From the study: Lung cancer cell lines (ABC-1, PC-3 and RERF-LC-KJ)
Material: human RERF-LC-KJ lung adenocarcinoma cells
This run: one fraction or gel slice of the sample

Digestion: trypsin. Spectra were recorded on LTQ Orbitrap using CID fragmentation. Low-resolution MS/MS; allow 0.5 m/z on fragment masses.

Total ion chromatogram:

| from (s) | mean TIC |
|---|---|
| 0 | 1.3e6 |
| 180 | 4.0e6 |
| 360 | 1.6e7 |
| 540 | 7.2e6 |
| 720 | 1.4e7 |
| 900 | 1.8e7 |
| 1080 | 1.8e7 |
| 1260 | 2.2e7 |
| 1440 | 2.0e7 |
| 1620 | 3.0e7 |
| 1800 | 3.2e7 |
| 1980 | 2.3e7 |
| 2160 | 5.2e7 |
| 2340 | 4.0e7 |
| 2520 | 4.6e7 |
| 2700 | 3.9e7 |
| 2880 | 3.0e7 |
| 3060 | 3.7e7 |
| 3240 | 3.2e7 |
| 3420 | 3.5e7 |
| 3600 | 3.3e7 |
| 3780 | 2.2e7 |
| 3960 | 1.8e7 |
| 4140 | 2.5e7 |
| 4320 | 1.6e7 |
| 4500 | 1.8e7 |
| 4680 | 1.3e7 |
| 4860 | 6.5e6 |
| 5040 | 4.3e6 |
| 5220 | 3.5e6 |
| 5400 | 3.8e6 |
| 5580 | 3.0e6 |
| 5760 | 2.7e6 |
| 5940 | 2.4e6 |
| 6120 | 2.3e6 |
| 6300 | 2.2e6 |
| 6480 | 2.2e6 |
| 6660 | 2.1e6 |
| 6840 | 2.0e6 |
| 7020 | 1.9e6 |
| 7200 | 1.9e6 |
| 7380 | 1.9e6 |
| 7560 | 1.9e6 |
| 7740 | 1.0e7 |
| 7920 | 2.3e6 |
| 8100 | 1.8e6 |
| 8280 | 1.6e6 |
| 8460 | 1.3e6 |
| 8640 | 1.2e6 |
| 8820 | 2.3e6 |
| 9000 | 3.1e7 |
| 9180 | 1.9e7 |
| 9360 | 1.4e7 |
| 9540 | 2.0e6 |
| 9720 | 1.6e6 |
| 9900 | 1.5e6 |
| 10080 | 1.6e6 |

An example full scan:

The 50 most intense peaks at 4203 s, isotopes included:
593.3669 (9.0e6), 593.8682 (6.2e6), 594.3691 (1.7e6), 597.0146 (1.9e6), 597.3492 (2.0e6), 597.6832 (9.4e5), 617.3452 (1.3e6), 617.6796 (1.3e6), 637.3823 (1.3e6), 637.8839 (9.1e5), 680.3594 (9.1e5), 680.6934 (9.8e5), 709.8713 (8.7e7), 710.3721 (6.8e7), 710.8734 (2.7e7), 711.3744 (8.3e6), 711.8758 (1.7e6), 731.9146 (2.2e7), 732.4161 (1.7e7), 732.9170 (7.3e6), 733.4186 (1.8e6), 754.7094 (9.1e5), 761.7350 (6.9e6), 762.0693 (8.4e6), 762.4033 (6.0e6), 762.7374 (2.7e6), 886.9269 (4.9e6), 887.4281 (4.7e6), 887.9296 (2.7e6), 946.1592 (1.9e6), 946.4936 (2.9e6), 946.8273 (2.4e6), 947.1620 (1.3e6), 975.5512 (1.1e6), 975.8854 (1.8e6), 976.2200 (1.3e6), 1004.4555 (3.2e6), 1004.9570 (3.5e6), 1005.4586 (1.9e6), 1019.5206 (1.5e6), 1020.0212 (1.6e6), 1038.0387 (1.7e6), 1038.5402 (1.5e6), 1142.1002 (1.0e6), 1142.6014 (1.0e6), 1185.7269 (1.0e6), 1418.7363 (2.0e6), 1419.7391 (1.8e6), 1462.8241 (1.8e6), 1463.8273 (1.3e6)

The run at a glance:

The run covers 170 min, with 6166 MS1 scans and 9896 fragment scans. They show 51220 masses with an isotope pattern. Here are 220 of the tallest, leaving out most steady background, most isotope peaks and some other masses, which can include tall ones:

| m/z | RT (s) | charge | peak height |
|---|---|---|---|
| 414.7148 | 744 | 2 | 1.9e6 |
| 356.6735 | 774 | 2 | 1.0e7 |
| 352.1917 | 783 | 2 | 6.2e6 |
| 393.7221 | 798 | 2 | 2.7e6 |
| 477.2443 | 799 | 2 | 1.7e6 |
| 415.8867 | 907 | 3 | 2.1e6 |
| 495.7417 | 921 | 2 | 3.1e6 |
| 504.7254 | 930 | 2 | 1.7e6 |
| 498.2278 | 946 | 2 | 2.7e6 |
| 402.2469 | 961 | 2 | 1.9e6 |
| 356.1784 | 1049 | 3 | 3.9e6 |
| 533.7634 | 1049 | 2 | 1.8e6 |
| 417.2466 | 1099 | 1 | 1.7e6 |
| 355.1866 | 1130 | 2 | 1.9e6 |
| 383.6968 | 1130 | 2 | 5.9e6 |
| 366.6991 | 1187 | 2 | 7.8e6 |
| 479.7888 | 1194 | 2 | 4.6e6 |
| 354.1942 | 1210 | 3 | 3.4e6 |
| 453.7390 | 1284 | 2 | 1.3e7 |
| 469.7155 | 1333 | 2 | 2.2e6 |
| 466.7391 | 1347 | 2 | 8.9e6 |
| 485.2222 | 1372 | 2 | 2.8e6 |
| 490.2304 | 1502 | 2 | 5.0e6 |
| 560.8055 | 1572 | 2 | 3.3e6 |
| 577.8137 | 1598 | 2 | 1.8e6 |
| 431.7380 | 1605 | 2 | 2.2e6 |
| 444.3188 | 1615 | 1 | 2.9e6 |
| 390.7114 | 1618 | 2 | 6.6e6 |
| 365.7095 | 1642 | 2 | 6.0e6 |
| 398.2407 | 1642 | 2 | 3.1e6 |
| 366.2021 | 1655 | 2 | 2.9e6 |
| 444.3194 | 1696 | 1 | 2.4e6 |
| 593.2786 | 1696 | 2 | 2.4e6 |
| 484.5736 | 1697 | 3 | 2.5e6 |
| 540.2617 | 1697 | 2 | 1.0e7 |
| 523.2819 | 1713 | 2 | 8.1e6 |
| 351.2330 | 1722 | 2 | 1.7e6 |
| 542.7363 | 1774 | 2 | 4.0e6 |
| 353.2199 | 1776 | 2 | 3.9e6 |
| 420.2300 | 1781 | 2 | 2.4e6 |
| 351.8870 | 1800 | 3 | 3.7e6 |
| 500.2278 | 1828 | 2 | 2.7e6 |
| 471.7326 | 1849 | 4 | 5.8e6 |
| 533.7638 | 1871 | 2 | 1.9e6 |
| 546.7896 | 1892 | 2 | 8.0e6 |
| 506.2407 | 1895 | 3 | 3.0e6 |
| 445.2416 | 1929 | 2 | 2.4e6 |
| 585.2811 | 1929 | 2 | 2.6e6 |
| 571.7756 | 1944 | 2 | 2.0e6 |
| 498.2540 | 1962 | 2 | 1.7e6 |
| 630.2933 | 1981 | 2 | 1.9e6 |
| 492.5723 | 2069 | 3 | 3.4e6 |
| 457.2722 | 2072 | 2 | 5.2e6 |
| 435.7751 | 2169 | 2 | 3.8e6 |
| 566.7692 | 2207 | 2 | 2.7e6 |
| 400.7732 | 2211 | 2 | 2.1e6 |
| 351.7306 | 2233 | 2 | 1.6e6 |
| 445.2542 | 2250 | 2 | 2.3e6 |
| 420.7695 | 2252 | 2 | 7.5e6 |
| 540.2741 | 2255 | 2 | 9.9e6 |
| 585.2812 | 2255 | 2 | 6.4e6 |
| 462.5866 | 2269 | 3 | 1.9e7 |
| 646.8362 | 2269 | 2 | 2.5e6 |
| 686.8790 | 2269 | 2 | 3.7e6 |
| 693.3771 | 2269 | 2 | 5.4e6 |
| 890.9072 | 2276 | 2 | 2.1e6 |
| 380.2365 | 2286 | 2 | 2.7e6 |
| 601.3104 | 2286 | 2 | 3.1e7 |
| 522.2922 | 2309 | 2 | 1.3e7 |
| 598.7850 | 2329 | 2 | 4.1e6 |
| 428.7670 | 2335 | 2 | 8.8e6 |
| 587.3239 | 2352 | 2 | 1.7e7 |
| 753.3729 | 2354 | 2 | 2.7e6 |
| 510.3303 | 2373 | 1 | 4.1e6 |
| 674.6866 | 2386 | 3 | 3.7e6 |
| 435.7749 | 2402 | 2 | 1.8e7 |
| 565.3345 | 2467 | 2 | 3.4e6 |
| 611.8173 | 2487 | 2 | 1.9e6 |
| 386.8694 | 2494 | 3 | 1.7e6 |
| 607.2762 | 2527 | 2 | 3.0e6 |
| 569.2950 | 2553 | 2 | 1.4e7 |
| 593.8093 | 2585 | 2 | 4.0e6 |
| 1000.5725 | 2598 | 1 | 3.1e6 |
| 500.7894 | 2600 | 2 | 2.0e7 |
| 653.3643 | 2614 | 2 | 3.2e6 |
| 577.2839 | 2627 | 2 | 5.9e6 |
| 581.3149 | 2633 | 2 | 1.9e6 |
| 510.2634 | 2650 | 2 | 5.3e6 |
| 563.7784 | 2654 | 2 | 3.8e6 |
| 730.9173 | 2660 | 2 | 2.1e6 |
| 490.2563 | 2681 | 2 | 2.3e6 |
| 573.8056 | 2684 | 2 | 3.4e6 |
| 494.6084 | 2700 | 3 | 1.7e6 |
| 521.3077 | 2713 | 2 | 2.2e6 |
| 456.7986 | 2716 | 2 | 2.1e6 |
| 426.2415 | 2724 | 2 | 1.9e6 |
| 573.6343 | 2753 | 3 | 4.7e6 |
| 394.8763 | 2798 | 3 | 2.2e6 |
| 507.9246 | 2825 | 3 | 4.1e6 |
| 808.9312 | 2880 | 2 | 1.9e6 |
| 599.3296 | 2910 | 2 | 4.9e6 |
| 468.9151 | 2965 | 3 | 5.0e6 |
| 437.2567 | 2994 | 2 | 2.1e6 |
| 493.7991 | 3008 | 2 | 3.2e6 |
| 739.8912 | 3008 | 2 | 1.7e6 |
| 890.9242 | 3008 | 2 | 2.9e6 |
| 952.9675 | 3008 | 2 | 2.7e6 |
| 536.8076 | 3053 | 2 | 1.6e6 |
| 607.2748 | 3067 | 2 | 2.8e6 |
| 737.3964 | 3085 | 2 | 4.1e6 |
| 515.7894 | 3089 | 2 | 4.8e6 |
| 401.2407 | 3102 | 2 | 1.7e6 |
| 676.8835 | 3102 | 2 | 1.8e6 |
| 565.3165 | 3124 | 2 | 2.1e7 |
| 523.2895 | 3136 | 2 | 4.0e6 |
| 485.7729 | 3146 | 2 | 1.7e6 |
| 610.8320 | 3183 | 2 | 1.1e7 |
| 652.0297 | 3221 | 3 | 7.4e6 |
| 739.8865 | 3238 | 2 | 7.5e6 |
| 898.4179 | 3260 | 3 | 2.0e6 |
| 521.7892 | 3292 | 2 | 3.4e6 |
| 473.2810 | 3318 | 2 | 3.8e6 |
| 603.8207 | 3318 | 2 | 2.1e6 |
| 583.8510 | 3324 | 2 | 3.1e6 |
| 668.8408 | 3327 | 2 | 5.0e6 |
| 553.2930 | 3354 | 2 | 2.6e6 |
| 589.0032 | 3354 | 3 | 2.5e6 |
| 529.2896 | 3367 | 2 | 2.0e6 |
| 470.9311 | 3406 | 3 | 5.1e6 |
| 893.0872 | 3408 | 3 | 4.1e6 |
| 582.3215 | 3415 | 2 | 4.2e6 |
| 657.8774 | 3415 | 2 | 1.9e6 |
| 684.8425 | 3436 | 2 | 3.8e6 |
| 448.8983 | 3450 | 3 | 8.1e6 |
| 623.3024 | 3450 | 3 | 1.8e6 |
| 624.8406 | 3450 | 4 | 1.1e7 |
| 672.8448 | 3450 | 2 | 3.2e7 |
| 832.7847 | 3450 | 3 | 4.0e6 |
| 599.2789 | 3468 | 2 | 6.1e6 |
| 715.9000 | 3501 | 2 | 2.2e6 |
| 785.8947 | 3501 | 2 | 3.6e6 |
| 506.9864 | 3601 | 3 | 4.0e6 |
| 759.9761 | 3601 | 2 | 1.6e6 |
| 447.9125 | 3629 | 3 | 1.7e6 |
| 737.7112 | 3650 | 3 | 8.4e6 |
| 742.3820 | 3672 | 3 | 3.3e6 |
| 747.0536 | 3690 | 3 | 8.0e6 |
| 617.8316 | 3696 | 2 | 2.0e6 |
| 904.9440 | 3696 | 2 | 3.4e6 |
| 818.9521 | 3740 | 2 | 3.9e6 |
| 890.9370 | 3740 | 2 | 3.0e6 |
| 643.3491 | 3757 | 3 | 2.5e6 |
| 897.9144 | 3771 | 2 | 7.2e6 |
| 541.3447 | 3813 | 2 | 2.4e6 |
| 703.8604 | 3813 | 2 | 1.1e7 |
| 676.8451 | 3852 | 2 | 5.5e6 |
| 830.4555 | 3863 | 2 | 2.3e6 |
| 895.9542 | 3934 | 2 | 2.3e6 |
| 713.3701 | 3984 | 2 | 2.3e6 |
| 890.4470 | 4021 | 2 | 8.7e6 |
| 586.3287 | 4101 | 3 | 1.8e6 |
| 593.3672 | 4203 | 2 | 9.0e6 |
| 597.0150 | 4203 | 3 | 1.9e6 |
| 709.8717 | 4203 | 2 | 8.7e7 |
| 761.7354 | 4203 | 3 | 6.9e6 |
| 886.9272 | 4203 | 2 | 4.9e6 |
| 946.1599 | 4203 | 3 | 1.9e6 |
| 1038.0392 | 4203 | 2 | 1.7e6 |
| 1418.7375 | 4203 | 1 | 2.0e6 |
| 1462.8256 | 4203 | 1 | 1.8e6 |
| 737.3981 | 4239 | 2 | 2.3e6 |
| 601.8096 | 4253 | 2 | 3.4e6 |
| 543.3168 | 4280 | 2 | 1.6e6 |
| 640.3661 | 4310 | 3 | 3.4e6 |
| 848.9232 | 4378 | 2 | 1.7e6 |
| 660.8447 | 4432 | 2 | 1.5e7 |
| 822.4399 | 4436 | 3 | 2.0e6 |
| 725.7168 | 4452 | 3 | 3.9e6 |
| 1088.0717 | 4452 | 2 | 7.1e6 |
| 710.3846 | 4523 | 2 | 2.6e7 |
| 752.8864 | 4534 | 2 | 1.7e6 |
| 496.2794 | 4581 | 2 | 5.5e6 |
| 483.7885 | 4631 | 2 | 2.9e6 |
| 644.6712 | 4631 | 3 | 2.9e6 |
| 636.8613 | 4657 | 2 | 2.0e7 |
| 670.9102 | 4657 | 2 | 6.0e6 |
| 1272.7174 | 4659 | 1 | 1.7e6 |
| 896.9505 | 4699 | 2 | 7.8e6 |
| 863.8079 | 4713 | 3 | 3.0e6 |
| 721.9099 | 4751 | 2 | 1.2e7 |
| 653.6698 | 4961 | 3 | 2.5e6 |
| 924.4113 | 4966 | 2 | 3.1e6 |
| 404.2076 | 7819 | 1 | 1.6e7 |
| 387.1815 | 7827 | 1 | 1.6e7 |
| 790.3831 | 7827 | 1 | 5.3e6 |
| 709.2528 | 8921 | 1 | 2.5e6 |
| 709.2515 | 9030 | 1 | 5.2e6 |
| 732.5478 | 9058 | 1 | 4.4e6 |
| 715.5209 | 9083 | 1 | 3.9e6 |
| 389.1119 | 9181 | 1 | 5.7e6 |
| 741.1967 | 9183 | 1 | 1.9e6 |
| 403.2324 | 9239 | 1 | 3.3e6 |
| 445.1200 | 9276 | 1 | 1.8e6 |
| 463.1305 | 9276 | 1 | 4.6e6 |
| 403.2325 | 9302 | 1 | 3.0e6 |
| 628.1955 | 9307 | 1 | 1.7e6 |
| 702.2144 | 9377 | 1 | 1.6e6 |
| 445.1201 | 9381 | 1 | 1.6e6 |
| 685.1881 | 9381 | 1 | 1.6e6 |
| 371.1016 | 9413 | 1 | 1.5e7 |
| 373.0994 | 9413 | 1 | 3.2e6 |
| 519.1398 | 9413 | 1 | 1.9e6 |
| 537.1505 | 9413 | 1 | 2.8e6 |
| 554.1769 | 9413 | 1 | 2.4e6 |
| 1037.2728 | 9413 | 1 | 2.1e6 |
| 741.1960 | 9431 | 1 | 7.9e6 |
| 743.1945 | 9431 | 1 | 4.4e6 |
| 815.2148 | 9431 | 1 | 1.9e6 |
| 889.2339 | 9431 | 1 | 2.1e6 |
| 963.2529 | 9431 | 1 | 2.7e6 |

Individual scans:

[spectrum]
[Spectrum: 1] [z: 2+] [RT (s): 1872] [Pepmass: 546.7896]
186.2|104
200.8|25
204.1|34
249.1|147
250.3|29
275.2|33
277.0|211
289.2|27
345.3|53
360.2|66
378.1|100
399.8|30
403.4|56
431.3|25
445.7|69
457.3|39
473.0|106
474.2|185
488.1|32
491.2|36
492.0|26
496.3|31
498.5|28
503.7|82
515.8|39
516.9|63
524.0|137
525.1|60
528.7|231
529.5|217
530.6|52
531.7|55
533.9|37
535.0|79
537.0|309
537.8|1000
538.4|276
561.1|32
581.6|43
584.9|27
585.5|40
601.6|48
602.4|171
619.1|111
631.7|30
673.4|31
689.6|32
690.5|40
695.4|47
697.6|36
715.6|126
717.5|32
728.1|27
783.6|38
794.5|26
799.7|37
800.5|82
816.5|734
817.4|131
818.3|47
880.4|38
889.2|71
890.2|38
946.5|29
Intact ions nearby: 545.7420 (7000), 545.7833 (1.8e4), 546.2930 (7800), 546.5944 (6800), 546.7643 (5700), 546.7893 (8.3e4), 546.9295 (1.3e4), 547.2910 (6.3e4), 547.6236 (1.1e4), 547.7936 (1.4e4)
Peptide: FETLQAQAGK - very high, 99%
Source protein: Keratin, type II cytoskeletal 7 (KRT7, P08729) (or a close relative)
Fragment matches: 537.8 is precursor-H2O++ | 816.5 is y(8)+ | 277.0 is b(2)+ | 474.2 is y(5)+ | 602.4 is y(6)+ | 249.1 is a(2)+ | 817.4 is y(8)+ isotope | 715.6 is y(7)+ | 619.1 is b(5)+ | 473.0 is b(4)-H2O+ or y(9)++ | 186.2 is y(2)-H2O+ | 378.1 is b(3)+ | 800.5 is b(7)-H2O+ | 889.2 is b(8)+ | 360.2 is b(3)-H2O+ | 690.5 is b(6)+ | 890.2 is b(8)+ isotope | 491.2 is b(4)+ | 204.1 is y(2)+ | 275.2 is y(3)+ | 946.5 is b(9)+

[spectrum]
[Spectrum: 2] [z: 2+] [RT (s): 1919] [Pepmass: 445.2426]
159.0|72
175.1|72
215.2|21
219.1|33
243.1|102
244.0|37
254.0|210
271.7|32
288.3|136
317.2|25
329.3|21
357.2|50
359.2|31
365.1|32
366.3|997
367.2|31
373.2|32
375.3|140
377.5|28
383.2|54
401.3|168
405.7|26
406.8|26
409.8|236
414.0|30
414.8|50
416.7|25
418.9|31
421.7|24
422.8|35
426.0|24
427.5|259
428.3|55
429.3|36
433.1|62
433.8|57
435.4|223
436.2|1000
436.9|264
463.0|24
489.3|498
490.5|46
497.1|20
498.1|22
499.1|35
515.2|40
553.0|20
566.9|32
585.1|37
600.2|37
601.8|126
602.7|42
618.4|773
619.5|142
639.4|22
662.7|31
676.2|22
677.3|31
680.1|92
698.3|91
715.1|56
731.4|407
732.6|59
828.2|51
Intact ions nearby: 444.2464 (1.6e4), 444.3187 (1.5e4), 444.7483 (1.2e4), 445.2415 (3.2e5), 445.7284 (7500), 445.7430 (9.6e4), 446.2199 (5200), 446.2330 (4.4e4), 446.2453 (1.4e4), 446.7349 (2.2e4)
Peptide: ASLENSLR - very high, 99%
Source protein: Keratin, type I cytoskeletal 18 (KRT18, P05783) (or a close relative)
Fragment matches: 436.2 is precursor-H2O++ | 366.3 is y(6)++ | 618.4 is y(5)+ | 489.3 is y(4)+ | 731.4 is y(6)+ | 409.8 is y(7)++ | 254.0 is b(3)-H2O+ | 401.3 is b(4)+ | 619.5 is y(5)+ isotope | 375.3 is y(3)+ | 288.3 is y(2)+ | 175.1 is y(1)+ | 732.6 is y(6)+ isotope | 383.2 is b(4)-H2O+ | 490.5 is y(4)+ isotope | 515.2 is b(5)+ | 373.2 is a(4)+

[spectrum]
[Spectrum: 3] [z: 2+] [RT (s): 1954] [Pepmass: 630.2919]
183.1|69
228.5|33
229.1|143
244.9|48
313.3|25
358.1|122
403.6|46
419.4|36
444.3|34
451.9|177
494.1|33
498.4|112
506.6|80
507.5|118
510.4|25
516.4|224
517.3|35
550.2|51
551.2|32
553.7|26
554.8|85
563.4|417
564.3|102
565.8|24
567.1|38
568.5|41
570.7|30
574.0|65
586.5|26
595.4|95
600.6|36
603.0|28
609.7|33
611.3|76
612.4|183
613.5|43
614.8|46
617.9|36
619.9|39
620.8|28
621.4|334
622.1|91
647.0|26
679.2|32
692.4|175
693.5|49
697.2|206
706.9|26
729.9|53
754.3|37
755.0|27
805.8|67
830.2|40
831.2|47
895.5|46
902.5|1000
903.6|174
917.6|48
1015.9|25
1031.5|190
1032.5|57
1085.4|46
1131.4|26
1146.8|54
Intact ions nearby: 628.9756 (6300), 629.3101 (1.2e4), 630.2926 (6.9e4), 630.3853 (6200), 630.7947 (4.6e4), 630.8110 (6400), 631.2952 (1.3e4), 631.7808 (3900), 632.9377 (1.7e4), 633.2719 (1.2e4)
Peptide: IDEPLEGSEDR - very high, 99%
Source protein: Heterogeneous nuclear ribonucleoprotein K (HNRNPK, P61978)
Fragment matches: 902.5 is y(8)+ | 563.4 is y(5)+ | 621.4 is precursor-H2O++ | 516.4 is y(9)++ | 697.2 is b(6)+ | 1031.5 is y(9)+ | 451.9 is y(8)++ | 692.4 is y(6)+ | 903.6 is y(8)+ isotope | 229.1 is b(2)+ | 358.1 is b(3)+ | 507.5 is y(9)-H2O++ | 564.3 is y(5)+ isotope | 574.0 is y(10)++ | 1032.5 is y(9)+ isotope | 693.5 is y(6)+ isotope | 1085.4 is b(10)+ | 568.5 is b(5)+ | 419.4 is y(3)+

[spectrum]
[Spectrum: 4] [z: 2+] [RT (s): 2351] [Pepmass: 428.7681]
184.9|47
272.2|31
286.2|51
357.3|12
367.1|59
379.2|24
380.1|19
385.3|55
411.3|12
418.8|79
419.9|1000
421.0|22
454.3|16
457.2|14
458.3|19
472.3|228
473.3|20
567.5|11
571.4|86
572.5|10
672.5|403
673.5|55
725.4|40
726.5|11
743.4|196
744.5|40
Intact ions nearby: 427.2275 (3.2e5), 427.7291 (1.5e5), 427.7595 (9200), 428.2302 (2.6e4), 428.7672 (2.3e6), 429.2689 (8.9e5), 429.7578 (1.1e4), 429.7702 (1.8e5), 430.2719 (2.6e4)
Peptide: VTIASLPR - moderate, 80%
Source protein: Inositol 1,4,5-triphosphate receptor associated 2 (IRAG2, Q12912), if the peptide is right
Fragment matches: 419.9 is precursor-H2O++ | 472.3 is y(4)+ or b(5)+ | 286.2 is a(3)+ | 272.2 is y(2)+ | 379.2 is y(7)++

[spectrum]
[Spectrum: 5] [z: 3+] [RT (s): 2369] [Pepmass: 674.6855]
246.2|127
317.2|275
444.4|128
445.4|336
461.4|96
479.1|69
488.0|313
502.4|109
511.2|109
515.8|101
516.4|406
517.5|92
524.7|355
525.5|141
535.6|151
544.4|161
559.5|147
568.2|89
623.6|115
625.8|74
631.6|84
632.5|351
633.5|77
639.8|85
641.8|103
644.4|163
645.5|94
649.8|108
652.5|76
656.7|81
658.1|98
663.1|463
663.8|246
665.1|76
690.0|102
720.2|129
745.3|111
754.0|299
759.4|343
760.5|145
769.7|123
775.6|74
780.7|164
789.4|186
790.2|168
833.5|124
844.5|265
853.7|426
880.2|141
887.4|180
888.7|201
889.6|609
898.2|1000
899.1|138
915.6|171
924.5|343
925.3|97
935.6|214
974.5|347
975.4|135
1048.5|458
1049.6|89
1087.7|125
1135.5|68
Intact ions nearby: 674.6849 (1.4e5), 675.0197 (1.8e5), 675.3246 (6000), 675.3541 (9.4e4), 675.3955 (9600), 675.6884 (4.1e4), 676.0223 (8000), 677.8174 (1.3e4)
Peptide: VQEQVHTLLSQDQAQAAR - very high, 99%
Source protein: Cytoskeleton-associated protein 4 (CKAP4, Q07065)
Fragment matches: 898.2 is y(16)++ | 1048.5 is b(9)+ | 853.7 is b(15)++ | 516.4 is y(5)+ | 524.7 is b(9)++ | 632.5 is b(11)++ | 974.5 is y(9)+ | 759.4 is y(7)+ | 924.5 is b(17)++ | 445.4 is y(4)+ | 488.0 is y(9)++ | 754.0 is b(13)++ | 317.2 is y(3)+ | 844.5 is b(15)-H2O++ | 935.6 is b(8)+ | 789.4 is b(14)++ | 887.4 is y(8)+ | 915.6 is b(17)-H2O++ | 644.4 is y(6)+ | 544.4 is y(10)++ | 559.5 is b(10)-H2O++ | 760.5 is y(7)+ isotope | 975.4 is y(9)+ isotope | 720.2 is y(13)++ | 444.4 is y(8)++ | 246.2 is y(2)+ | 1087.7 is y(10)+ | 833.5 is y(15)++ | 769.7 is y(14)++ | 690.0 is b(12)++ | 515.8 is b(9)-H2O++ | 517.5 is y(5)+ isotope | 568.2 is b(10)++ | 1049.6 is b(9)+ isotope | 1135.5 is b(10)+

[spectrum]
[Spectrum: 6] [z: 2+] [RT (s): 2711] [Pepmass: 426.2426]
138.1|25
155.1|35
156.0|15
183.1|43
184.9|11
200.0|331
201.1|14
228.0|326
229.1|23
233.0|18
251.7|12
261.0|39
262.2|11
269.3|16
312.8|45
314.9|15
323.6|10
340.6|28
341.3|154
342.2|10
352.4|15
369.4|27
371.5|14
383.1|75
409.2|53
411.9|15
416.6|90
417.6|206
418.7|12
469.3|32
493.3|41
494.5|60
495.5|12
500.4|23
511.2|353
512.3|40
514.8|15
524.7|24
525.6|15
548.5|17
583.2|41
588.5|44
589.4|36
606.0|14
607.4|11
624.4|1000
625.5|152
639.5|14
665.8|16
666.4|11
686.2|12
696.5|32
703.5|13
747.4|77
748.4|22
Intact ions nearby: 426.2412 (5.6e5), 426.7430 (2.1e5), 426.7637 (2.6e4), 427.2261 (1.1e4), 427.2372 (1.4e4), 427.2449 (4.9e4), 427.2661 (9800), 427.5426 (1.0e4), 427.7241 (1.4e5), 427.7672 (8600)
Peptide: NLLQNIH - very high, 99%
Source protein: ERO1-like protein alpha (ERO1A, Q96HE7)
Fragment matches: 624.4 is y(5)+ | 511.2 is y(4)+ | 200.0 is a(2)+ | 228.0 is b(2)+ | 341.3 is b(3)+ | 625.5 is y(5)+ isotope | 383.1 is y(3)+ | 312.8 is y(5)++ | 583.2 is b(5)+ | 493.3 is y(4)-H2O+ | 512.3 is y(4)+ isotope | 469.3 is b(4)+ | 696.5 is b(6)+ | 369.4 is y(6)++ | 138.1 is y(1)-H2O+

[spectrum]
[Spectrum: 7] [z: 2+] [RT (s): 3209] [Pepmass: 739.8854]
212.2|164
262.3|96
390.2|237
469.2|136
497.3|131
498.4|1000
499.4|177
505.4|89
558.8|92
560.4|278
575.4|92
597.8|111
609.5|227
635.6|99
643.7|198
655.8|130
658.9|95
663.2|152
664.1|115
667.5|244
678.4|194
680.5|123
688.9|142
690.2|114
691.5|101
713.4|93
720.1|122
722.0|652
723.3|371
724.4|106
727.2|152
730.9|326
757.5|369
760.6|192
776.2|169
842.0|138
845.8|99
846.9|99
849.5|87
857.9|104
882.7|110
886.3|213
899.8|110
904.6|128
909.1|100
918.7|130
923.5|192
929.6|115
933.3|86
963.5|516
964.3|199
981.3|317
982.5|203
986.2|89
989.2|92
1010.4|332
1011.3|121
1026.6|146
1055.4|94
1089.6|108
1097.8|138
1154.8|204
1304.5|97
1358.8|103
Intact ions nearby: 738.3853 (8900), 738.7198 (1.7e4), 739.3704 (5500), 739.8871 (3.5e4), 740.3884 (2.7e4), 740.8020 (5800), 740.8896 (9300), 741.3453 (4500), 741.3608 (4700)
Peptide: SSSAGGQGSYVPLLR - high, 90%; else PGGLGSSSLYGLGASR - very low, 5%
Source protein: Lipolysis-stimulated lipoprotein receptor (LSR, Q86X29)
Fragment matches for the leading candidate: 498.4 is y(4)+ | 963.5 is b(11)-H2O+ | 730.9 is precursor-H2O++ | 981.3 is b(11)+ | 390.2 is b(5)+ | 609.5 is y(12)++ | 982.5 is b(11)+ isotope | 760.6 is y(6)+ | 499.4 is y(4)+ isotope | 904.6 is y(8)+ | 1089.6 is y(10)+ | 1304.5 is b(14)+ or y(13)+ | 262.3 is b(3)+ | 575.4 is b(7)+

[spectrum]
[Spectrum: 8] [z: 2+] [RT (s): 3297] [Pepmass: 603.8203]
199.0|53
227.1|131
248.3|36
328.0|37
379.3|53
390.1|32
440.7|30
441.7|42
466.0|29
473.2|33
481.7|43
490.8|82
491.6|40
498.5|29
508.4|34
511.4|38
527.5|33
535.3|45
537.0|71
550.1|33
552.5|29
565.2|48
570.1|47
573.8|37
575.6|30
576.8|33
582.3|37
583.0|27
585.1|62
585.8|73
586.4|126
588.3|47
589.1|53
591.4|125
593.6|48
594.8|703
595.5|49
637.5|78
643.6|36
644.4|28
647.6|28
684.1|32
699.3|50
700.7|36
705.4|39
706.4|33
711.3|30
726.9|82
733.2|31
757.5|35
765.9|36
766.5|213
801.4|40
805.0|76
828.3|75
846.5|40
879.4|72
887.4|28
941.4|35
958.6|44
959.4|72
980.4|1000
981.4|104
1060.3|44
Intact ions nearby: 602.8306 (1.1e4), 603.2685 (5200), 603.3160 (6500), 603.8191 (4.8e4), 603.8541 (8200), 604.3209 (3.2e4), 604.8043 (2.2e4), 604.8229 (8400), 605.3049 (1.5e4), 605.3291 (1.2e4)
Peptide: LITLEEEMTK - very high, 99%
Source protein: Protein disulfide-isomerase (P4HB, P07237)
Fragment matches: 980.4 is y(8)+ | 594.8 is precursor-H2O++ | 766.5 is y(6)+ | 227.1 is b(2)+ | 981.4 is y(8)+ isotope | 490.8 is y(8)++ | 828.3 is b(7)+ | 959.4 is b(8)+ | 879.4 is y(7)+ | 379.3 is y(3)+ | 199.0 is a(2)+ | 699.3 is b(6)+ | 1060.3 is b(9)+ | 248.3 is y(2)+ | 941.4 is b(8)-H2O+ | 508.4 is y(4)+

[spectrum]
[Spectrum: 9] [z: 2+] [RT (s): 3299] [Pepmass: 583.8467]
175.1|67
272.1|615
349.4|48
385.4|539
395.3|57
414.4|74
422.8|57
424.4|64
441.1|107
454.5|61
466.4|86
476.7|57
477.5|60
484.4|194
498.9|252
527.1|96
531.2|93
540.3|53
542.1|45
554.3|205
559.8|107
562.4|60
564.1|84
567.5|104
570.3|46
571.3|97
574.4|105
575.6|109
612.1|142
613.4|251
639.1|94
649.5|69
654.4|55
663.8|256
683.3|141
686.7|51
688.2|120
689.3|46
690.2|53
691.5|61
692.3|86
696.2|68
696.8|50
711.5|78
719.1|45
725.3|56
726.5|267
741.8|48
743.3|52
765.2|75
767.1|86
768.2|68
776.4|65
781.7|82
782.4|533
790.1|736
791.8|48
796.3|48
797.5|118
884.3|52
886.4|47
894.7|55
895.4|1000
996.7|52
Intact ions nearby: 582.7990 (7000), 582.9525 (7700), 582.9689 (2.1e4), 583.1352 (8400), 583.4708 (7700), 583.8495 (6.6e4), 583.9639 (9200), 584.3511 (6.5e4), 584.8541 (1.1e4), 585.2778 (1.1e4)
Peptide: AVAQALEVIPR - high, 90%
Source protein: T-complex protein 1 subunit gamma (CCT3, P49368)
Fragment matches: 895.4 is b(9)+ | 272.1 is y(2)+ | 385.4 is y(3)+ | 782.4 is b(8)+ | 726.5 is y(6)+ | 498.9 is y(9)++ | 613.4 is y(5)+ | 554.3 is b(6)+ | 484.4 is y(4)+ | 683.3 is b(7)+ | 797.5 is y(7)+ | 575.6 is precursor-NH3++ | 441.1 is b(5)+ | 466.4 is y(4)-H2O+ | 175.1 is y(1)+ | 996.7 is y(9)+

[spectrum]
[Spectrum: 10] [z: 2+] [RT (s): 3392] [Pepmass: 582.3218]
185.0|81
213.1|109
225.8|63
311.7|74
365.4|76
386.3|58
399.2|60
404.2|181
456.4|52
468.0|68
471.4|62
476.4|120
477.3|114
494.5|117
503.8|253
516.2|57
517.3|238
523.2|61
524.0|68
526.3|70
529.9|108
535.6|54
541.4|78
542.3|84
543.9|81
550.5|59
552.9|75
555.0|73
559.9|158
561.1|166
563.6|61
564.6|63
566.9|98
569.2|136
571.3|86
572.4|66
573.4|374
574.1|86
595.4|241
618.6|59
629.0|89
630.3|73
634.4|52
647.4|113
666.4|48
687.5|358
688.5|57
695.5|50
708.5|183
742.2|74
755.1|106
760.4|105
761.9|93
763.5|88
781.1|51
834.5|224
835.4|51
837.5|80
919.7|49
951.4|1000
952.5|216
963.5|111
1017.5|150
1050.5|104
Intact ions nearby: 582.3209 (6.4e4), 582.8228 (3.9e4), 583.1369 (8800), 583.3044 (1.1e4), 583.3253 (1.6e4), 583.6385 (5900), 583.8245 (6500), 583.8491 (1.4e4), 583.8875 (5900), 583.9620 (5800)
Peptide: LSEFGLIQEK - very high, 99%
Source protein: Complex I assembly factor ACAD9, mitochondrial (ACAD9, Q9H845)
Fragment matches: 573.4 is precursor-H2O++ | 687.5 is y(6)+ | 517.3 is y(4)+ | 834.5 is y(7)+ | 404.2 is y(3)+ | 1017.5 is b(9)+ | 477.3 is b(4)+ | 647.4 is b(6)+ | 963.5 is y(8)+ | 760.4 is b(7)+ | 1050.5 is y(9)+ | 688.5 is y(6)+ isotope | 516.2 is b(5)-H2O+ | 835.4 is y(7)+ isotope

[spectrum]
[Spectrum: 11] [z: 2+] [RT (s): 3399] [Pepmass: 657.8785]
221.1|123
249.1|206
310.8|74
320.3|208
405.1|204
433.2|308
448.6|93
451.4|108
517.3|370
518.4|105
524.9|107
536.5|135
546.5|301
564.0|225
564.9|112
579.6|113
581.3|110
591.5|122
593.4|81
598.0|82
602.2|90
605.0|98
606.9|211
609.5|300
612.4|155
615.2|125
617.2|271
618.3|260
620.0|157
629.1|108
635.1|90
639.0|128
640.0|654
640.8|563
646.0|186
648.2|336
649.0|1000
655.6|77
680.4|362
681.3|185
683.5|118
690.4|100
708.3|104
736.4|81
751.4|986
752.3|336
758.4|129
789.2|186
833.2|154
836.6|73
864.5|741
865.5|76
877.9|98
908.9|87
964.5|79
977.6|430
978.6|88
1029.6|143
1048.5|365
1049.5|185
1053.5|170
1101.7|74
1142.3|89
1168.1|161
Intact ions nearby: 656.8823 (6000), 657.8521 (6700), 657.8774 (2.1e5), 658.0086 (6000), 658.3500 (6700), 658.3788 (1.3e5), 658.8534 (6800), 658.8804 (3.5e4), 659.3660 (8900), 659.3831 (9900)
Peptide: EHALLAYTLGVK - very high, 99%
Source protein: Elongation factor 1-alpha 1 (EEF1A1, P68104) (or a close relative)
Fragment matches: 649.0 is precursor-H2O++ | 751.4 is y(7)+ | 864.5 is y(8)+ | 977.6 is y(9)+ | 517.3 is y(5)+ | 1048.5 is y(10)+ | 680.4 is y(6)+ | 752.3 is y(7)+ isotope | 433.2 is b(4)-H2O+ or y(8)++ | 249.1 is b(2)-H2O+ | 1049.5 is y(10)+ isotope | 681.3 is y(6)+ isotope | 524.9 is y(10)++ | 518.4 is y(5)+ isotope | 978.6 is y(9)+ isotope | 593.4 is y(11)++ | 865.5 is y(8)+ isotope

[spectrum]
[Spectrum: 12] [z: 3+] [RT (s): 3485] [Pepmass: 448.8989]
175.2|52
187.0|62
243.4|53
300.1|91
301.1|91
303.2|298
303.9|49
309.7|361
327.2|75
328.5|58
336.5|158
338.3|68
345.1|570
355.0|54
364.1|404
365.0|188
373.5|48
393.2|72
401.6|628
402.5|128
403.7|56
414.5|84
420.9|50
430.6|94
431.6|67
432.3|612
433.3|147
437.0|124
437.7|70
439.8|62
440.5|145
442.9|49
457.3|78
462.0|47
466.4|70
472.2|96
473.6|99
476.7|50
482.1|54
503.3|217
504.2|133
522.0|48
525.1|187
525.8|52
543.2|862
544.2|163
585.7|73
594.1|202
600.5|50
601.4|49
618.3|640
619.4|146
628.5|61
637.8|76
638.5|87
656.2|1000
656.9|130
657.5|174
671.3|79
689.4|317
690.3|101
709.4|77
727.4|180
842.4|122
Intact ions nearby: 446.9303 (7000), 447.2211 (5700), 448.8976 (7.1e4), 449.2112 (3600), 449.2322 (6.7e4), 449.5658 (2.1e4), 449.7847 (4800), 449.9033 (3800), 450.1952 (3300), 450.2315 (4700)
Peptide: ASLEAAIADAEQR - very high, 99%
Source protein: Keratin, type II cytoskeletal 8 (KRT8, P05787) (or a close relative)
Fragment matches: 543.2 is b(6)+ | 618.3 is y(5)+ | 401.6 is y(7)++ | 432.3 is y(3)+ | 345.1 is y(6)++ | 364.1 is b(8)++ | 309.7 is y(5)++ | 689.4 is y(6)+ | 303.2 is y(2)+ | 503.3 is y(4)+ | 594.1 is y(11)++ | 727.4 is b(8)+ | 544.2 is b(6)+ isotope | 433.3 is y(3)+ isotope | 619.4 is y(5)+ isotope | 842.4 is b(9)+ | 690.3 is y(6)+ isotope | 472.2 is b(5)+ | 457.3 is b(10)++ | 709.4 is b(8)-H2O+ | 175.2 is y(1)+ | 522.0 is b(11)++

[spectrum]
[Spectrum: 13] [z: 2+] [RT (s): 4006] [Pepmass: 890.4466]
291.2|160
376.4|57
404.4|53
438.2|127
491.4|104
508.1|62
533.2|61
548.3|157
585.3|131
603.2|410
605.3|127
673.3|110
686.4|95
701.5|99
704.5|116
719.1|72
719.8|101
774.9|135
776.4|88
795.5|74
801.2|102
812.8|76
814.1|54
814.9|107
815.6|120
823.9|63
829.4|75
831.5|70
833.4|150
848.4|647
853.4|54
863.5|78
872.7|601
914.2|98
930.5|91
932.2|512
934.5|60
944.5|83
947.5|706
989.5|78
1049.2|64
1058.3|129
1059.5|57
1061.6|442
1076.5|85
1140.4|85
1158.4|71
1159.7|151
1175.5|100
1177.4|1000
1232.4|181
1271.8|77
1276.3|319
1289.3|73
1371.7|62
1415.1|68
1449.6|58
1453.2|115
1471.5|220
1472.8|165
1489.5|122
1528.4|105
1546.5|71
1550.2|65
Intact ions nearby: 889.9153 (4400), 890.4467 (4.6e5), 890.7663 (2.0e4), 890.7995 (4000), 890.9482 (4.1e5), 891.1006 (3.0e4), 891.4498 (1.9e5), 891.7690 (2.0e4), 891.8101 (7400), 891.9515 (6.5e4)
Peptide: GADFLVTEVENGGSLGSK - very high, 99%
Source protein: Pyruvate kinase PKM (PKM, P14618)
Fragment matches: 1177.4 is y(12)+ | 947.5 is y(10)+ | 848.4 is y(9)+ | 932.2 is b(9)+ | 1061.6 is b(10)+ | 603.2 is b(6)+ | 1276.3 is y(13)+ | 1232.4 is b(12)+ | 291.2 is y(3)+ | 548.3 is y(6)+ | 1159.7 is y(12)-H2O+ | 833.4 is b(8)+ | 585.3 is b(6)-H2O+ | 605.3 is y(7)+ | 1489.5 is b(15)+ | 815.6 is b(8)-H2O+ | 704.5 is b(7)+ | 491.4 is y(5)+ | 1175.5 is b(11)+ | 701.5 is y(8)-H2O+ | 686.4 is b(7)-H2O+ | 930.5 is y(10)-NH3+ | 1076.5 is y(11)+ | 1289.3 is b(13)+ | 719.1 is y(8)+ | 1546.5 is b(16)+ | 1158.4 is b(11)-NH3+ | 831.5 is y(9)-NH3+ | 1371.7 is y(14)-H2O+ | 404.4 is y(4)+

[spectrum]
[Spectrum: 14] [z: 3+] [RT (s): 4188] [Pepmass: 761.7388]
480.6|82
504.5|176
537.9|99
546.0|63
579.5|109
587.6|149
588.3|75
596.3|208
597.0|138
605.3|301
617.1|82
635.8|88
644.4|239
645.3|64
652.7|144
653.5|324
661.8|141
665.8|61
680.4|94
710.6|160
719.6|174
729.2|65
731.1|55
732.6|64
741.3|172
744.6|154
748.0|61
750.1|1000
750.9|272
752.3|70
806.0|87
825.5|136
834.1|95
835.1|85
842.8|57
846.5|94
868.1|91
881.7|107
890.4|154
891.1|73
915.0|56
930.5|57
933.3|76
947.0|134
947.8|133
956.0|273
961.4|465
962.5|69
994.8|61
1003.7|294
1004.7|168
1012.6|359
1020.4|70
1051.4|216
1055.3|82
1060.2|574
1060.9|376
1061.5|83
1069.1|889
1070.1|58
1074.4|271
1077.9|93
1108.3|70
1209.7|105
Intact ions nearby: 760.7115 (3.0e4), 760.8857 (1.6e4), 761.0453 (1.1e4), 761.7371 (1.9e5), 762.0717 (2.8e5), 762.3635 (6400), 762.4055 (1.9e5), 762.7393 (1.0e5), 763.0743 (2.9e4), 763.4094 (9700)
Peptide: IITHPNFNGNTLDNDIMLIK - very high, 99%
Source protein: Trypsin (P00761, Sus scrofa), a common contaminant
Fragment matches: 1069.1 is b(19)++ | 1060.2 is b(19)-H2O++ | 961.4 is y(8)+ | 1012.6 is b(18)++ | 605.3 is b(11)++ | 1003.7 is b(18)-H2O++ | 956.0 is b(17)++ | 1074.4 is y(9)+ | 596.3 is b(11)-H2O++ | 504.5 is y(4)+ | 719.6 is b(13)++ | 710.6 is b(13)-H2O++ | 890.4 is b(16)++ | 652.7 is y(17)+++ or b(12)-H2O++ | 661.8 is b(12)++ | 947.0 is b(17)-H2O++ | 1209.7 is b(11)+ | 537.9 is y(9)++ | 834.1 is b(15)++ | 846.5 is y(7)+ | 588.3 is y(10)++ | 962.5 is y(8)+ isotope | 732.6 is y(6)+ | 546.0 is b(10)-H2O++ | 731.1 is y(13)++

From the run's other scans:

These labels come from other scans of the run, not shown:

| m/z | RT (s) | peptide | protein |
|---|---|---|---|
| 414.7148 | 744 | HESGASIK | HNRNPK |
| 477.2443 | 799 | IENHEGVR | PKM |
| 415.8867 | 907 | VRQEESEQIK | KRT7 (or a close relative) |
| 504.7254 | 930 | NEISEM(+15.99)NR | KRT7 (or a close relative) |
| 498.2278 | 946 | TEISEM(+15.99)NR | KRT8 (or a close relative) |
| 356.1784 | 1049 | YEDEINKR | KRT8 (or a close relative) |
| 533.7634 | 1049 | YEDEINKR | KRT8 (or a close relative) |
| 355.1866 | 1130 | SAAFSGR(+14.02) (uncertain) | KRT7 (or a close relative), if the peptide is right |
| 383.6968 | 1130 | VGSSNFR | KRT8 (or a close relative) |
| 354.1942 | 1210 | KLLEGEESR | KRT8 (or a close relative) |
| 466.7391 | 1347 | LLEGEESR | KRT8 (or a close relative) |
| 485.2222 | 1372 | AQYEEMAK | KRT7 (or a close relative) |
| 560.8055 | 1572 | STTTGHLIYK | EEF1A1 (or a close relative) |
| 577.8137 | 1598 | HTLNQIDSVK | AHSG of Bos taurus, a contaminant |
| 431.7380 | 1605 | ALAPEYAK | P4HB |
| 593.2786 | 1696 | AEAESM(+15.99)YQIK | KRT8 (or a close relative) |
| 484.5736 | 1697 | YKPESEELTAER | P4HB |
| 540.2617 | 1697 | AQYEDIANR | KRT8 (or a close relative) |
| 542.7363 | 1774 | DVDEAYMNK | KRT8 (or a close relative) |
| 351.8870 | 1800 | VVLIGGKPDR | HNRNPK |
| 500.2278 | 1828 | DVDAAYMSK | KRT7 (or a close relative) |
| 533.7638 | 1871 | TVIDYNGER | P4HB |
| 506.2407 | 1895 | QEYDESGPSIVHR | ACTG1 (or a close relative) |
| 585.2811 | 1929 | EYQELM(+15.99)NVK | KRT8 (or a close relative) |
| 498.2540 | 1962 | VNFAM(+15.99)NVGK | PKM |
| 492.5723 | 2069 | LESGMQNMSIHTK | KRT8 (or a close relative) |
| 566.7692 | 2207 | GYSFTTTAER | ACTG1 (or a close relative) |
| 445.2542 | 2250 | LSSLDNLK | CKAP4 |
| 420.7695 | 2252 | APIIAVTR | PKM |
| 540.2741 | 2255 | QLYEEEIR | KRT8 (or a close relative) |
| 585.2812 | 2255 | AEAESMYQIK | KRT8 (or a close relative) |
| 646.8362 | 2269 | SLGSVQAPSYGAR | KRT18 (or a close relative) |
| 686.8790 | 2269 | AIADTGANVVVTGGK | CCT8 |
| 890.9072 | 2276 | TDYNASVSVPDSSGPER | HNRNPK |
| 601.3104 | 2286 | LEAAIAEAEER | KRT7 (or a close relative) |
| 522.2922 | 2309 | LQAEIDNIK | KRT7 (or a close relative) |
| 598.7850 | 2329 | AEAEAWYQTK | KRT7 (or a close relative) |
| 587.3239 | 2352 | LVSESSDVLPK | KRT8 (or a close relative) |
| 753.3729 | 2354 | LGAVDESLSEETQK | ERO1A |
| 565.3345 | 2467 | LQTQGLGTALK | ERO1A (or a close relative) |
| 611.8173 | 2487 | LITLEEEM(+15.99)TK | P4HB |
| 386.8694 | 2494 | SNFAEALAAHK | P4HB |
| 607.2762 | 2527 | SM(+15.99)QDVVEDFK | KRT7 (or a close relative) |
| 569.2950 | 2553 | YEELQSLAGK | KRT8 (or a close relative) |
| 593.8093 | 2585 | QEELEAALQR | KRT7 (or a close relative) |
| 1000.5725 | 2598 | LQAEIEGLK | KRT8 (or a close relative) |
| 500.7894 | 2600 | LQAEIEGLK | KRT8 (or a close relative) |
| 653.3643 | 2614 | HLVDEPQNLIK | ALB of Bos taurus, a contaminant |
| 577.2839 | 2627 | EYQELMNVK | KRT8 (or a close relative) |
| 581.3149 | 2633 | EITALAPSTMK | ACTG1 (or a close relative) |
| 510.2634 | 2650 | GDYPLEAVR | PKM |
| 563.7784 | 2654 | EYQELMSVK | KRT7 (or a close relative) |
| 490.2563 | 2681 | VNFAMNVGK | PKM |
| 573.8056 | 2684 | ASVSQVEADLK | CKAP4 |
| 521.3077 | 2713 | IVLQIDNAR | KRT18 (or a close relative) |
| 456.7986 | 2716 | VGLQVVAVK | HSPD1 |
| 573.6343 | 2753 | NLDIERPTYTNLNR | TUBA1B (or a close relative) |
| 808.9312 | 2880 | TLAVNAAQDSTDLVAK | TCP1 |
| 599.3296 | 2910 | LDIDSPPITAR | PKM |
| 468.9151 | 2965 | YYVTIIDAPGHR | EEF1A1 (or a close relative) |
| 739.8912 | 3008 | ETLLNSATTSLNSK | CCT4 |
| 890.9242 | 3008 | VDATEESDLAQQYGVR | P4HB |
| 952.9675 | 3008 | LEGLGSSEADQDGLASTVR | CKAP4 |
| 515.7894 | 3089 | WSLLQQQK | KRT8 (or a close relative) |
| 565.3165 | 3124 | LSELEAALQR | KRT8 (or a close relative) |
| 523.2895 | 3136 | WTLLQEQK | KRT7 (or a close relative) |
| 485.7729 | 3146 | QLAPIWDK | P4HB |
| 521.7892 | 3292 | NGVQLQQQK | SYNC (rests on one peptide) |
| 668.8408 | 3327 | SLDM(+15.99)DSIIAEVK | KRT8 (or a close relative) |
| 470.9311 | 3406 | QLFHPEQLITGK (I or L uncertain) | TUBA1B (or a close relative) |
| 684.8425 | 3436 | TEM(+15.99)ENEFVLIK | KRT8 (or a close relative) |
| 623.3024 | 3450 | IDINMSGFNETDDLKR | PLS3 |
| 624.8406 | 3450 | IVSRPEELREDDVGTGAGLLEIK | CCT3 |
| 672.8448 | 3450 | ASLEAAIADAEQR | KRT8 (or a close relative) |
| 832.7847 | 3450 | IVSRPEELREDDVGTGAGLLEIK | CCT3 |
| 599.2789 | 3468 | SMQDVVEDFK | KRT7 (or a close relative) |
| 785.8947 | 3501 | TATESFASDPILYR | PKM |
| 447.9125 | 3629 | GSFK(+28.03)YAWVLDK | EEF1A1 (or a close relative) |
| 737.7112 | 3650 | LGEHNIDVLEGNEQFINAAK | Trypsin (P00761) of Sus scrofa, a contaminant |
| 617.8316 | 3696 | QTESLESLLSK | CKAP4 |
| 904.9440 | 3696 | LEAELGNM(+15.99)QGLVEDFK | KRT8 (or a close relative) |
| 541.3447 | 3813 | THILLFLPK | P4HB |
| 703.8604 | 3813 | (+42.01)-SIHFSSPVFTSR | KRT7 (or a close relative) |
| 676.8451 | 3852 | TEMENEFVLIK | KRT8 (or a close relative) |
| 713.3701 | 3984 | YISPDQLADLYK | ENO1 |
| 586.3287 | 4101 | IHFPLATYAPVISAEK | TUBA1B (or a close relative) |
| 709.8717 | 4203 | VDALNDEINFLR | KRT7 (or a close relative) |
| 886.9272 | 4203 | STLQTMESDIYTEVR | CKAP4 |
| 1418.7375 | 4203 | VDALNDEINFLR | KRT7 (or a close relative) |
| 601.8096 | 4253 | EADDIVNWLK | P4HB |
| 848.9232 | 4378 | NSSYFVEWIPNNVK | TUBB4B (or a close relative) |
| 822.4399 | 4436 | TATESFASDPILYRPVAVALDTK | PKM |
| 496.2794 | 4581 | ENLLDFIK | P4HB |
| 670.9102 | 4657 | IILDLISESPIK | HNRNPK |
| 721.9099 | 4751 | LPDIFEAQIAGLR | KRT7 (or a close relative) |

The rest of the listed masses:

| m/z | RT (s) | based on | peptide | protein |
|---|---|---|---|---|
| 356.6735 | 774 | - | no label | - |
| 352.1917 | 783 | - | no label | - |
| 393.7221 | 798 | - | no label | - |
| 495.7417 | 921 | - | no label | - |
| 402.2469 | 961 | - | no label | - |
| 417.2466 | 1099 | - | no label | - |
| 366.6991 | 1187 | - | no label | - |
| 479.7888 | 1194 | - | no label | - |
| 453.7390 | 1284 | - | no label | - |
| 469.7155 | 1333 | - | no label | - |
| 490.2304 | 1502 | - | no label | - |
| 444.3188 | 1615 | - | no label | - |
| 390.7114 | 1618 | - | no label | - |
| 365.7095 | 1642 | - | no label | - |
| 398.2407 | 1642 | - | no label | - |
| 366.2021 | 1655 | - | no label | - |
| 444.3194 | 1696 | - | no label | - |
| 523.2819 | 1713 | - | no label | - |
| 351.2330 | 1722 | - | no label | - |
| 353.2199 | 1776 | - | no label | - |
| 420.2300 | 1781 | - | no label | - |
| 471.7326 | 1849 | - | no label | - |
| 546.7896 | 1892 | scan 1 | FETLQAQAGK | KRT7 (or a close relative) |
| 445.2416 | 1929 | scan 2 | ASLENSLR | KRT18 (or a close relative) |
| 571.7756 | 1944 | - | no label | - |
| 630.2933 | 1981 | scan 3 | IDEPLEGSEDR | HNRNPK |
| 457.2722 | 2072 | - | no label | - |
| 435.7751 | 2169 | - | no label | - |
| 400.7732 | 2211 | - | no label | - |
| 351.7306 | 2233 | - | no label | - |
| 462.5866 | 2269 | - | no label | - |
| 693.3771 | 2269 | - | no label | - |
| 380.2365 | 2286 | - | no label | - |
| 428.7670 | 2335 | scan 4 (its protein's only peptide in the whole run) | VTIASLPR (uncertain) | IRAG2, if the peptide is right (rests on one peptide) |
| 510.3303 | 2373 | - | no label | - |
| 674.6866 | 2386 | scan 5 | VQEQVHTLLSQDQAQAAR | CKAP4 |
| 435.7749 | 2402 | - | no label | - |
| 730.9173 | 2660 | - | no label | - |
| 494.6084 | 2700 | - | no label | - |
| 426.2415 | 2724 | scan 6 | NLLQNIH | ERO1A |
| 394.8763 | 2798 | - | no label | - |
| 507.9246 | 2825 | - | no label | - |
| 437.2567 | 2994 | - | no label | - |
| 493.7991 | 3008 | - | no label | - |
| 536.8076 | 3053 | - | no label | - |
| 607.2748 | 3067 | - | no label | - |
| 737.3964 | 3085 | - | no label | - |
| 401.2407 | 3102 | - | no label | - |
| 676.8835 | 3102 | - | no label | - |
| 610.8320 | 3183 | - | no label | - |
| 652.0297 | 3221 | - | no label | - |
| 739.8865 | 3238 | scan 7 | SSSAGGQGSYVPLLR | LSR |
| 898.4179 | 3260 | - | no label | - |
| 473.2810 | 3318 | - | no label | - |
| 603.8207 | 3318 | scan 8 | LITLEEEMTK | P4HB |
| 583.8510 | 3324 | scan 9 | AVAQALEVIPR | CCT3 |
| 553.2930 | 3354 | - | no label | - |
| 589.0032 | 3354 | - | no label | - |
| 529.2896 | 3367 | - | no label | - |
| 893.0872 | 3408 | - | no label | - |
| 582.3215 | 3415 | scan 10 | LSEFGLIQEK | ACAD9 |
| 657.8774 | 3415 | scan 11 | EHALLAYTLGVK | EEF1A1 (or a close relative) |
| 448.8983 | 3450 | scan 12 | ASLEAAIADAEQR | KRT8 (or a close relative) |
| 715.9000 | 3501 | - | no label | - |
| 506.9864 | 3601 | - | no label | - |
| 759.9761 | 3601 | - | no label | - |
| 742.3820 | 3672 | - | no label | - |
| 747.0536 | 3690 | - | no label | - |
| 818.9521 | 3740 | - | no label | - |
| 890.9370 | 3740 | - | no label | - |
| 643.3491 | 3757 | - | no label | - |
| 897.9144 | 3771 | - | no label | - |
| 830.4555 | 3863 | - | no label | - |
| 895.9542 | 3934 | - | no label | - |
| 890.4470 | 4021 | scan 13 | GADFLVTEVENGGSLGSK | PKM |
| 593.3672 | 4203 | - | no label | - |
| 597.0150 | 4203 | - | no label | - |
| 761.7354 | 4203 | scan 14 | IITHPNFNGNTLDNDIMLIK | Trypsin (P00761) of Sus scrofa, a contaminant |
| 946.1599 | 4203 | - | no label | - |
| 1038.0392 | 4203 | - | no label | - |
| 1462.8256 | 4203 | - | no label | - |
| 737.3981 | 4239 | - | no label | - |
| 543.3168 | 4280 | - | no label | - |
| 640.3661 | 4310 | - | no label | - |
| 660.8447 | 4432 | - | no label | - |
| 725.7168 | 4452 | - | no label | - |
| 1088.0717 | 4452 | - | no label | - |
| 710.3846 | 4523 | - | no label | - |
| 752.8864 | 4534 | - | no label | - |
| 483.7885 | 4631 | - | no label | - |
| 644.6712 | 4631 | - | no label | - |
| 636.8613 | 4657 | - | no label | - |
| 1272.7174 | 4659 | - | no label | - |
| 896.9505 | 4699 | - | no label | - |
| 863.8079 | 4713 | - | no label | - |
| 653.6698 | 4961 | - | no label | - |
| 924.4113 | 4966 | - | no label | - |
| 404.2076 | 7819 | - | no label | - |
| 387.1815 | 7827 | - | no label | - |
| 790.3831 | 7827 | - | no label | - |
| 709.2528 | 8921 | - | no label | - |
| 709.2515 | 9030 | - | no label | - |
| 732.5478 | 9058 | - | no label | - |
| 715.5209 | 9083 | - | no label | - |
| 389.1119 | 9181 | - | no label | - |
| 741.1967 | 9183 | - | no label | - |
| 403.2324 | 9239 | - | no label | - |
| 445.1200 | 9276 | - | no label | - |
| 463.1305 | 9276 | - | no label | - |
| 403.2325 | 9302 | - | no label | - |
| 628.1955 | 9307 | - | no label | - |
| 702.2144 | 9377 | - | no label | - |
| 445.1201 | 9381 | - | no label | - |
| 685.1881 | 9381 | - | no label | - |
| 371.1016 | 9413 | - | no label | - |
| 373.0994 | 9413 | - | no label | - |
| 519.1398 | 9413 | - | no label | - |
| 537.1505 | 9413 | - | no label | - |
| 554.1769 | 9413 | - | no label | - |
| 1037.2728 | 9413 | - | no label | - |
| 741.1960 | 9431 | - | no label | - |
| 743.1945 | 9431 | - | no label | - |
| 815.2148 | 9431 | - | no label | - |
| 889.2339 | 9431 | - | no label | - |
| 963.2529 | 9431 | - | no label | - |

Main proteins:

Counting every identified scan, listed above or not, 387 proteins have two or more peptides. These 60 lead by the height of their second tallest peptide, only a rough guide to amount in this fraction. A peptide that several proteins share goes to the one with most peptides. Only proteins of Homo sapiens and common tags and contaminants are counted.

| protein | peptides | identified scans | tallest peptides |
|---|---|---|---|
| Keratin, type II cytoskeletal 7 (KRT7, P08729) | 28 | 89 | 8.7e7 3.1e7 1.3e7 |
| Keratin, type II cytoskeletal 8 (KRT8, P05787) | 45 | 199 | 3.2e7 2.1e7 2.0e7 |
| Elongation factor 1-alpha 1 (EEF1A1, P68104) (or a close relative) | 15 | 44 | 1.8e7 9.6e6 8.4e6 |
| Pyruvate kinase PKM (PKM, P14618) | 35 | 80 | 2.2e7 8.8e6 8.7e6 |
| Trypsin (P00761, Sus scrofa), a common contaminant | 6 | 15 | 4.4e7 8.4e6 6.9e6 |
| Tubulin alpha-1B chain (TUBA1B, P68363) (or a close relative) | 22 | 48 | 5.2e6 5.1e6 4.7e6 |
| Cytoskeleton-associated protein 4 (CKAP4, Q07065) | 34 | 50 | 4.9e6 3.7e6 3.4e6 |
| Heterogeneous nuclear ribonucleoprotein K (HNRNPK, P61978) | 18 | 41 | 6.0e6 3.7e6 2.1e6 |
| Protein disulfide-isomerase (P4HB, P07237) | 30 | 57 | 5.5e6 3.4e6 2.9e6 |
| T-complex protein 1 subunit gamma (CCT3, P49368) | 26 | 44 | 4.0e6 3.1e6 1.6e6 |
| Actin, cytoplasmic 2 (ACTG1, P63261) (or a close relative) | 15 | 40 | 3.1e6 3.0e6 2.7e6 |
| Albumin (ALB, P02769, Bos taurus), a common contaminant | 18 | 26 | 3.2e6 3.0e6 1.5e6 |
| ERO1-like protein alpha (ERO1A, Q96HE7) | 15 | 22 | 3.4e6 2.7e6 1.9e6 |
| T-complex protein 1 subunit theta (CCT8, P50990) | 26 | 41 | 3.7e6 2.6e6 1.4e6 |
| Keratin, type I cytoskeletal 18 (KRT18, P05783) | 25 | 39 | 2.5e6 2.4e6 2.2e6 |
| Alpha-enolase (ENO1, P06733) | 14 | 24 | 2.6e6 2.3e6 1.8e6 |
| 60 kDa heat shock protein, mitochondrial (HSPD1, P10809) | 24 | 33 | 2.6e6 2.1e6 1.5e6 |
| Heat shock cognate 71 kDa protein (HSPA8, P11142) | 24 | 41 | 3.3e6 1.8e6 1.5e6 |
| Tubulin beta-4B chain (TUBB4B, P68371) | 19 | 40 | 1.7e6 1.6e6 1.2e6 |
| Plastin-3 (PLS3, P13797) | 24 | 36 | 1.8e6 1.5e6 1.2e6 |
| T-complex protein 1 subunit epsilon (CCT5, P48643) | 21 | 29 | 1.6e6 1.5e6 9.9e5 |
| T-complex protein 1 subunit alpha (TCP1, P17987) | 15 | 21 | 1.9e6 1.4e6 1.2e6 |
| Prelamin-A/C (LMNA, P02545) | 32 | 40 | 1.3e6 1.3e6 1.1e6 |
| Protein disulfide-isomerase A3 (PDIA3, P30101) | 21 | 28 | 1.6e6 1.3e6 1.1e6 |
| T-complex protein 1 subunit zeta (CCT6A, P40227) | 20 | 24 | 1.9e6 1.3e6 8.2e5 |
| Tubulin beta chain (TUBB, P07437) | 3 | 6 | 1.4e6 1.2e6 9.5e5 |
| Coatomer subunit delta (ARCN1, P48444) | 16 | 24 | 1.1e6 1.1e6 6.5e5 |
| Alpha-2-HS-glycoprotein (AHSG, P12763, Bos taurus), a common contaminant | 6 | 9 | 1.8e6 1.1e6 9.8e5 |
| Heat shock 70 kDa protein 1A (HSPA1A, P0DMV8) | 19 | 30 | 1.1e6 1.0e6 9.6e5 |
| Adenylyl cyclase-associated protein 1 (CAP1, Q01518) | 12 | 20 | 2.0e6 1.0e6 5.6e5 |
| Brain acid soluble protein 1 (BASP1, P80723) | 18 | 24 | 1.4e6 9.9e5 9.7e5 |
| T-complex protein 1 subunit delta (CCT4, P50991) | 17 | 23 | 1.7e6 9.8e5 7.8e5 |
| T-complex protein 1 subunit eta (CCT7, Q99832) | 14 | 20 | 9.8e5 9.0e5 8.2e5 |
| ATP synthase F(1) complex subunit alpha, mitochondrial (ATP5F1A, P25705) | 13 | 14 | 1.4e6 8.8e5 8.0e5 |
| Aldehyde dehydrogenase 1A1 (ALDH1A1, P00352) | 17 | 28 | 1.2e6 8.7e5 6.5e5 |
| Stress-induced-phosphoprotein 1 (STIP1, P31948) | 22 | 27 | 8.8e5 8.7e5 8.0e5 |
| T-complex protein 1 subunit beta (CCT2, P78371) | 14 | 19 | 1.5e6 8.1e5 4.6e5 |
| Transketolase (TKT, P29401) | 18 | 20 | 8.7e5 7.8e5 6.8e5 |
| Serine/threonine-protein phosphatase 2A 65 kDa regulatory subunit A alpha isoform (PPP2R1A, P30153) | 14 | 19 | 1.1e6 7.2e5 4.5e5 |
| Probable ATP-dependent RNA helicase DDX5 (DDX5, P17844) | 15 | 20 | 7.5e5 7.1e5 4.1e5 |
| Calreticulin (CALR, P27797) | 15 | 19 | 9.1e5 7.1e5 5.7e5 |
| Heterogeneous nuclear ribonucleoprotein L (HNRNPL, P14866) | 11 | 16 | 1.0e6 7.1e5 6.2e5 |
| Serine--tRNA ligase, cytoplasmic (SARS1, P49591) | 10 | 10 | 7.2e5 7.0e5 2.8e5 |
| Stress-70 protein, mitochondrial (HSPA9, P38646) | 23 | 25 | 1.2e6 6.5e5 6.1e5 |
| Heterogeneous nuclear ribonucleoprotein Q (SYNCRIP, O60506) | 15 | 22 | 7.5e5 6.4e5 6.0e5 |
| Far upstream element-binding protein 1 (FUBP1, Q96AE4) | 17 | 20 | 6.4e5 6.2e5 5.5e5 |
| Glucose-6-phosphate isomerase (GPI, P06744) | 13 | 18 | 5.9e5 5.7e5 4.9e5 |
| ATP synthase F(1) complex subunit beta, mitochondrial (ATP5F1B, P06576) | 14 | 18 | 5.9e5 5.4e5 4.5e5 |
| Alpha-1-antiproteinase (SERPINA1, P34955, Bos taurus), a common contaminant | 13 | 15 | 1.3e6 5.4e5 4.9e5 |
| 5'-nucleotidase (NT5E, P21589) | 11 | 13 | 5.4e5 5.3e5 3.2e5 |
| Eukaryotic translation initiation factor 3 subunit D (EIF3D, O15371) | 6 | 6 | 9.5e5 5.1e5 1.8e5 |
| Phosphoacetylglucosamine mutase (PGM3, O95394) | 14 | 20 | 6.0e5 5.0e5 3.1e5 |
| Ras GTPase-activating protein-binding protein 1 (G3BP1, Q13283) | 13 | 20 | 6.7e5 5.0e5 4.5e5 |
| Non-POU domain-containing octamer-binding protein (NONO, Q15233) | 16 | 27 | 6.1e5 4.8e5 4.0e5 |
| Bifunctional purine biosynthesis protein ATIC (ATIC, P31939) | 16 | 21 | 5.2e5 4.6e5 4.2e5 |
| Ubiquitin carboxyl-terminal hydrolase 14 (USP14, P54578) | 16 | 19 | 9.0e5 4.5e5 4.0e5 |
| Elongation factor 1-gamma (EEF1G, P26641) | 12 | 13 | 5.9e5 4.5e5 3.9e5 |
| Peptidyl-prolyl cis-trans isomerase FKBP4 (FKBP4, Q02790) | 21 | 26 | 5.8e5 4.2e5 3.4e5 |
| Endoplasmic reticulum chaperone BiP (HSPA5, P11021) | 20 | 24 | 4.8e5 4.2e5 3.9e5 |
| 26S proteasome non-ATPase regulatory subunit 3 (PSMD3, O43242) | 15 | 16 | 4.9e5 4.1e5 2.5e5 |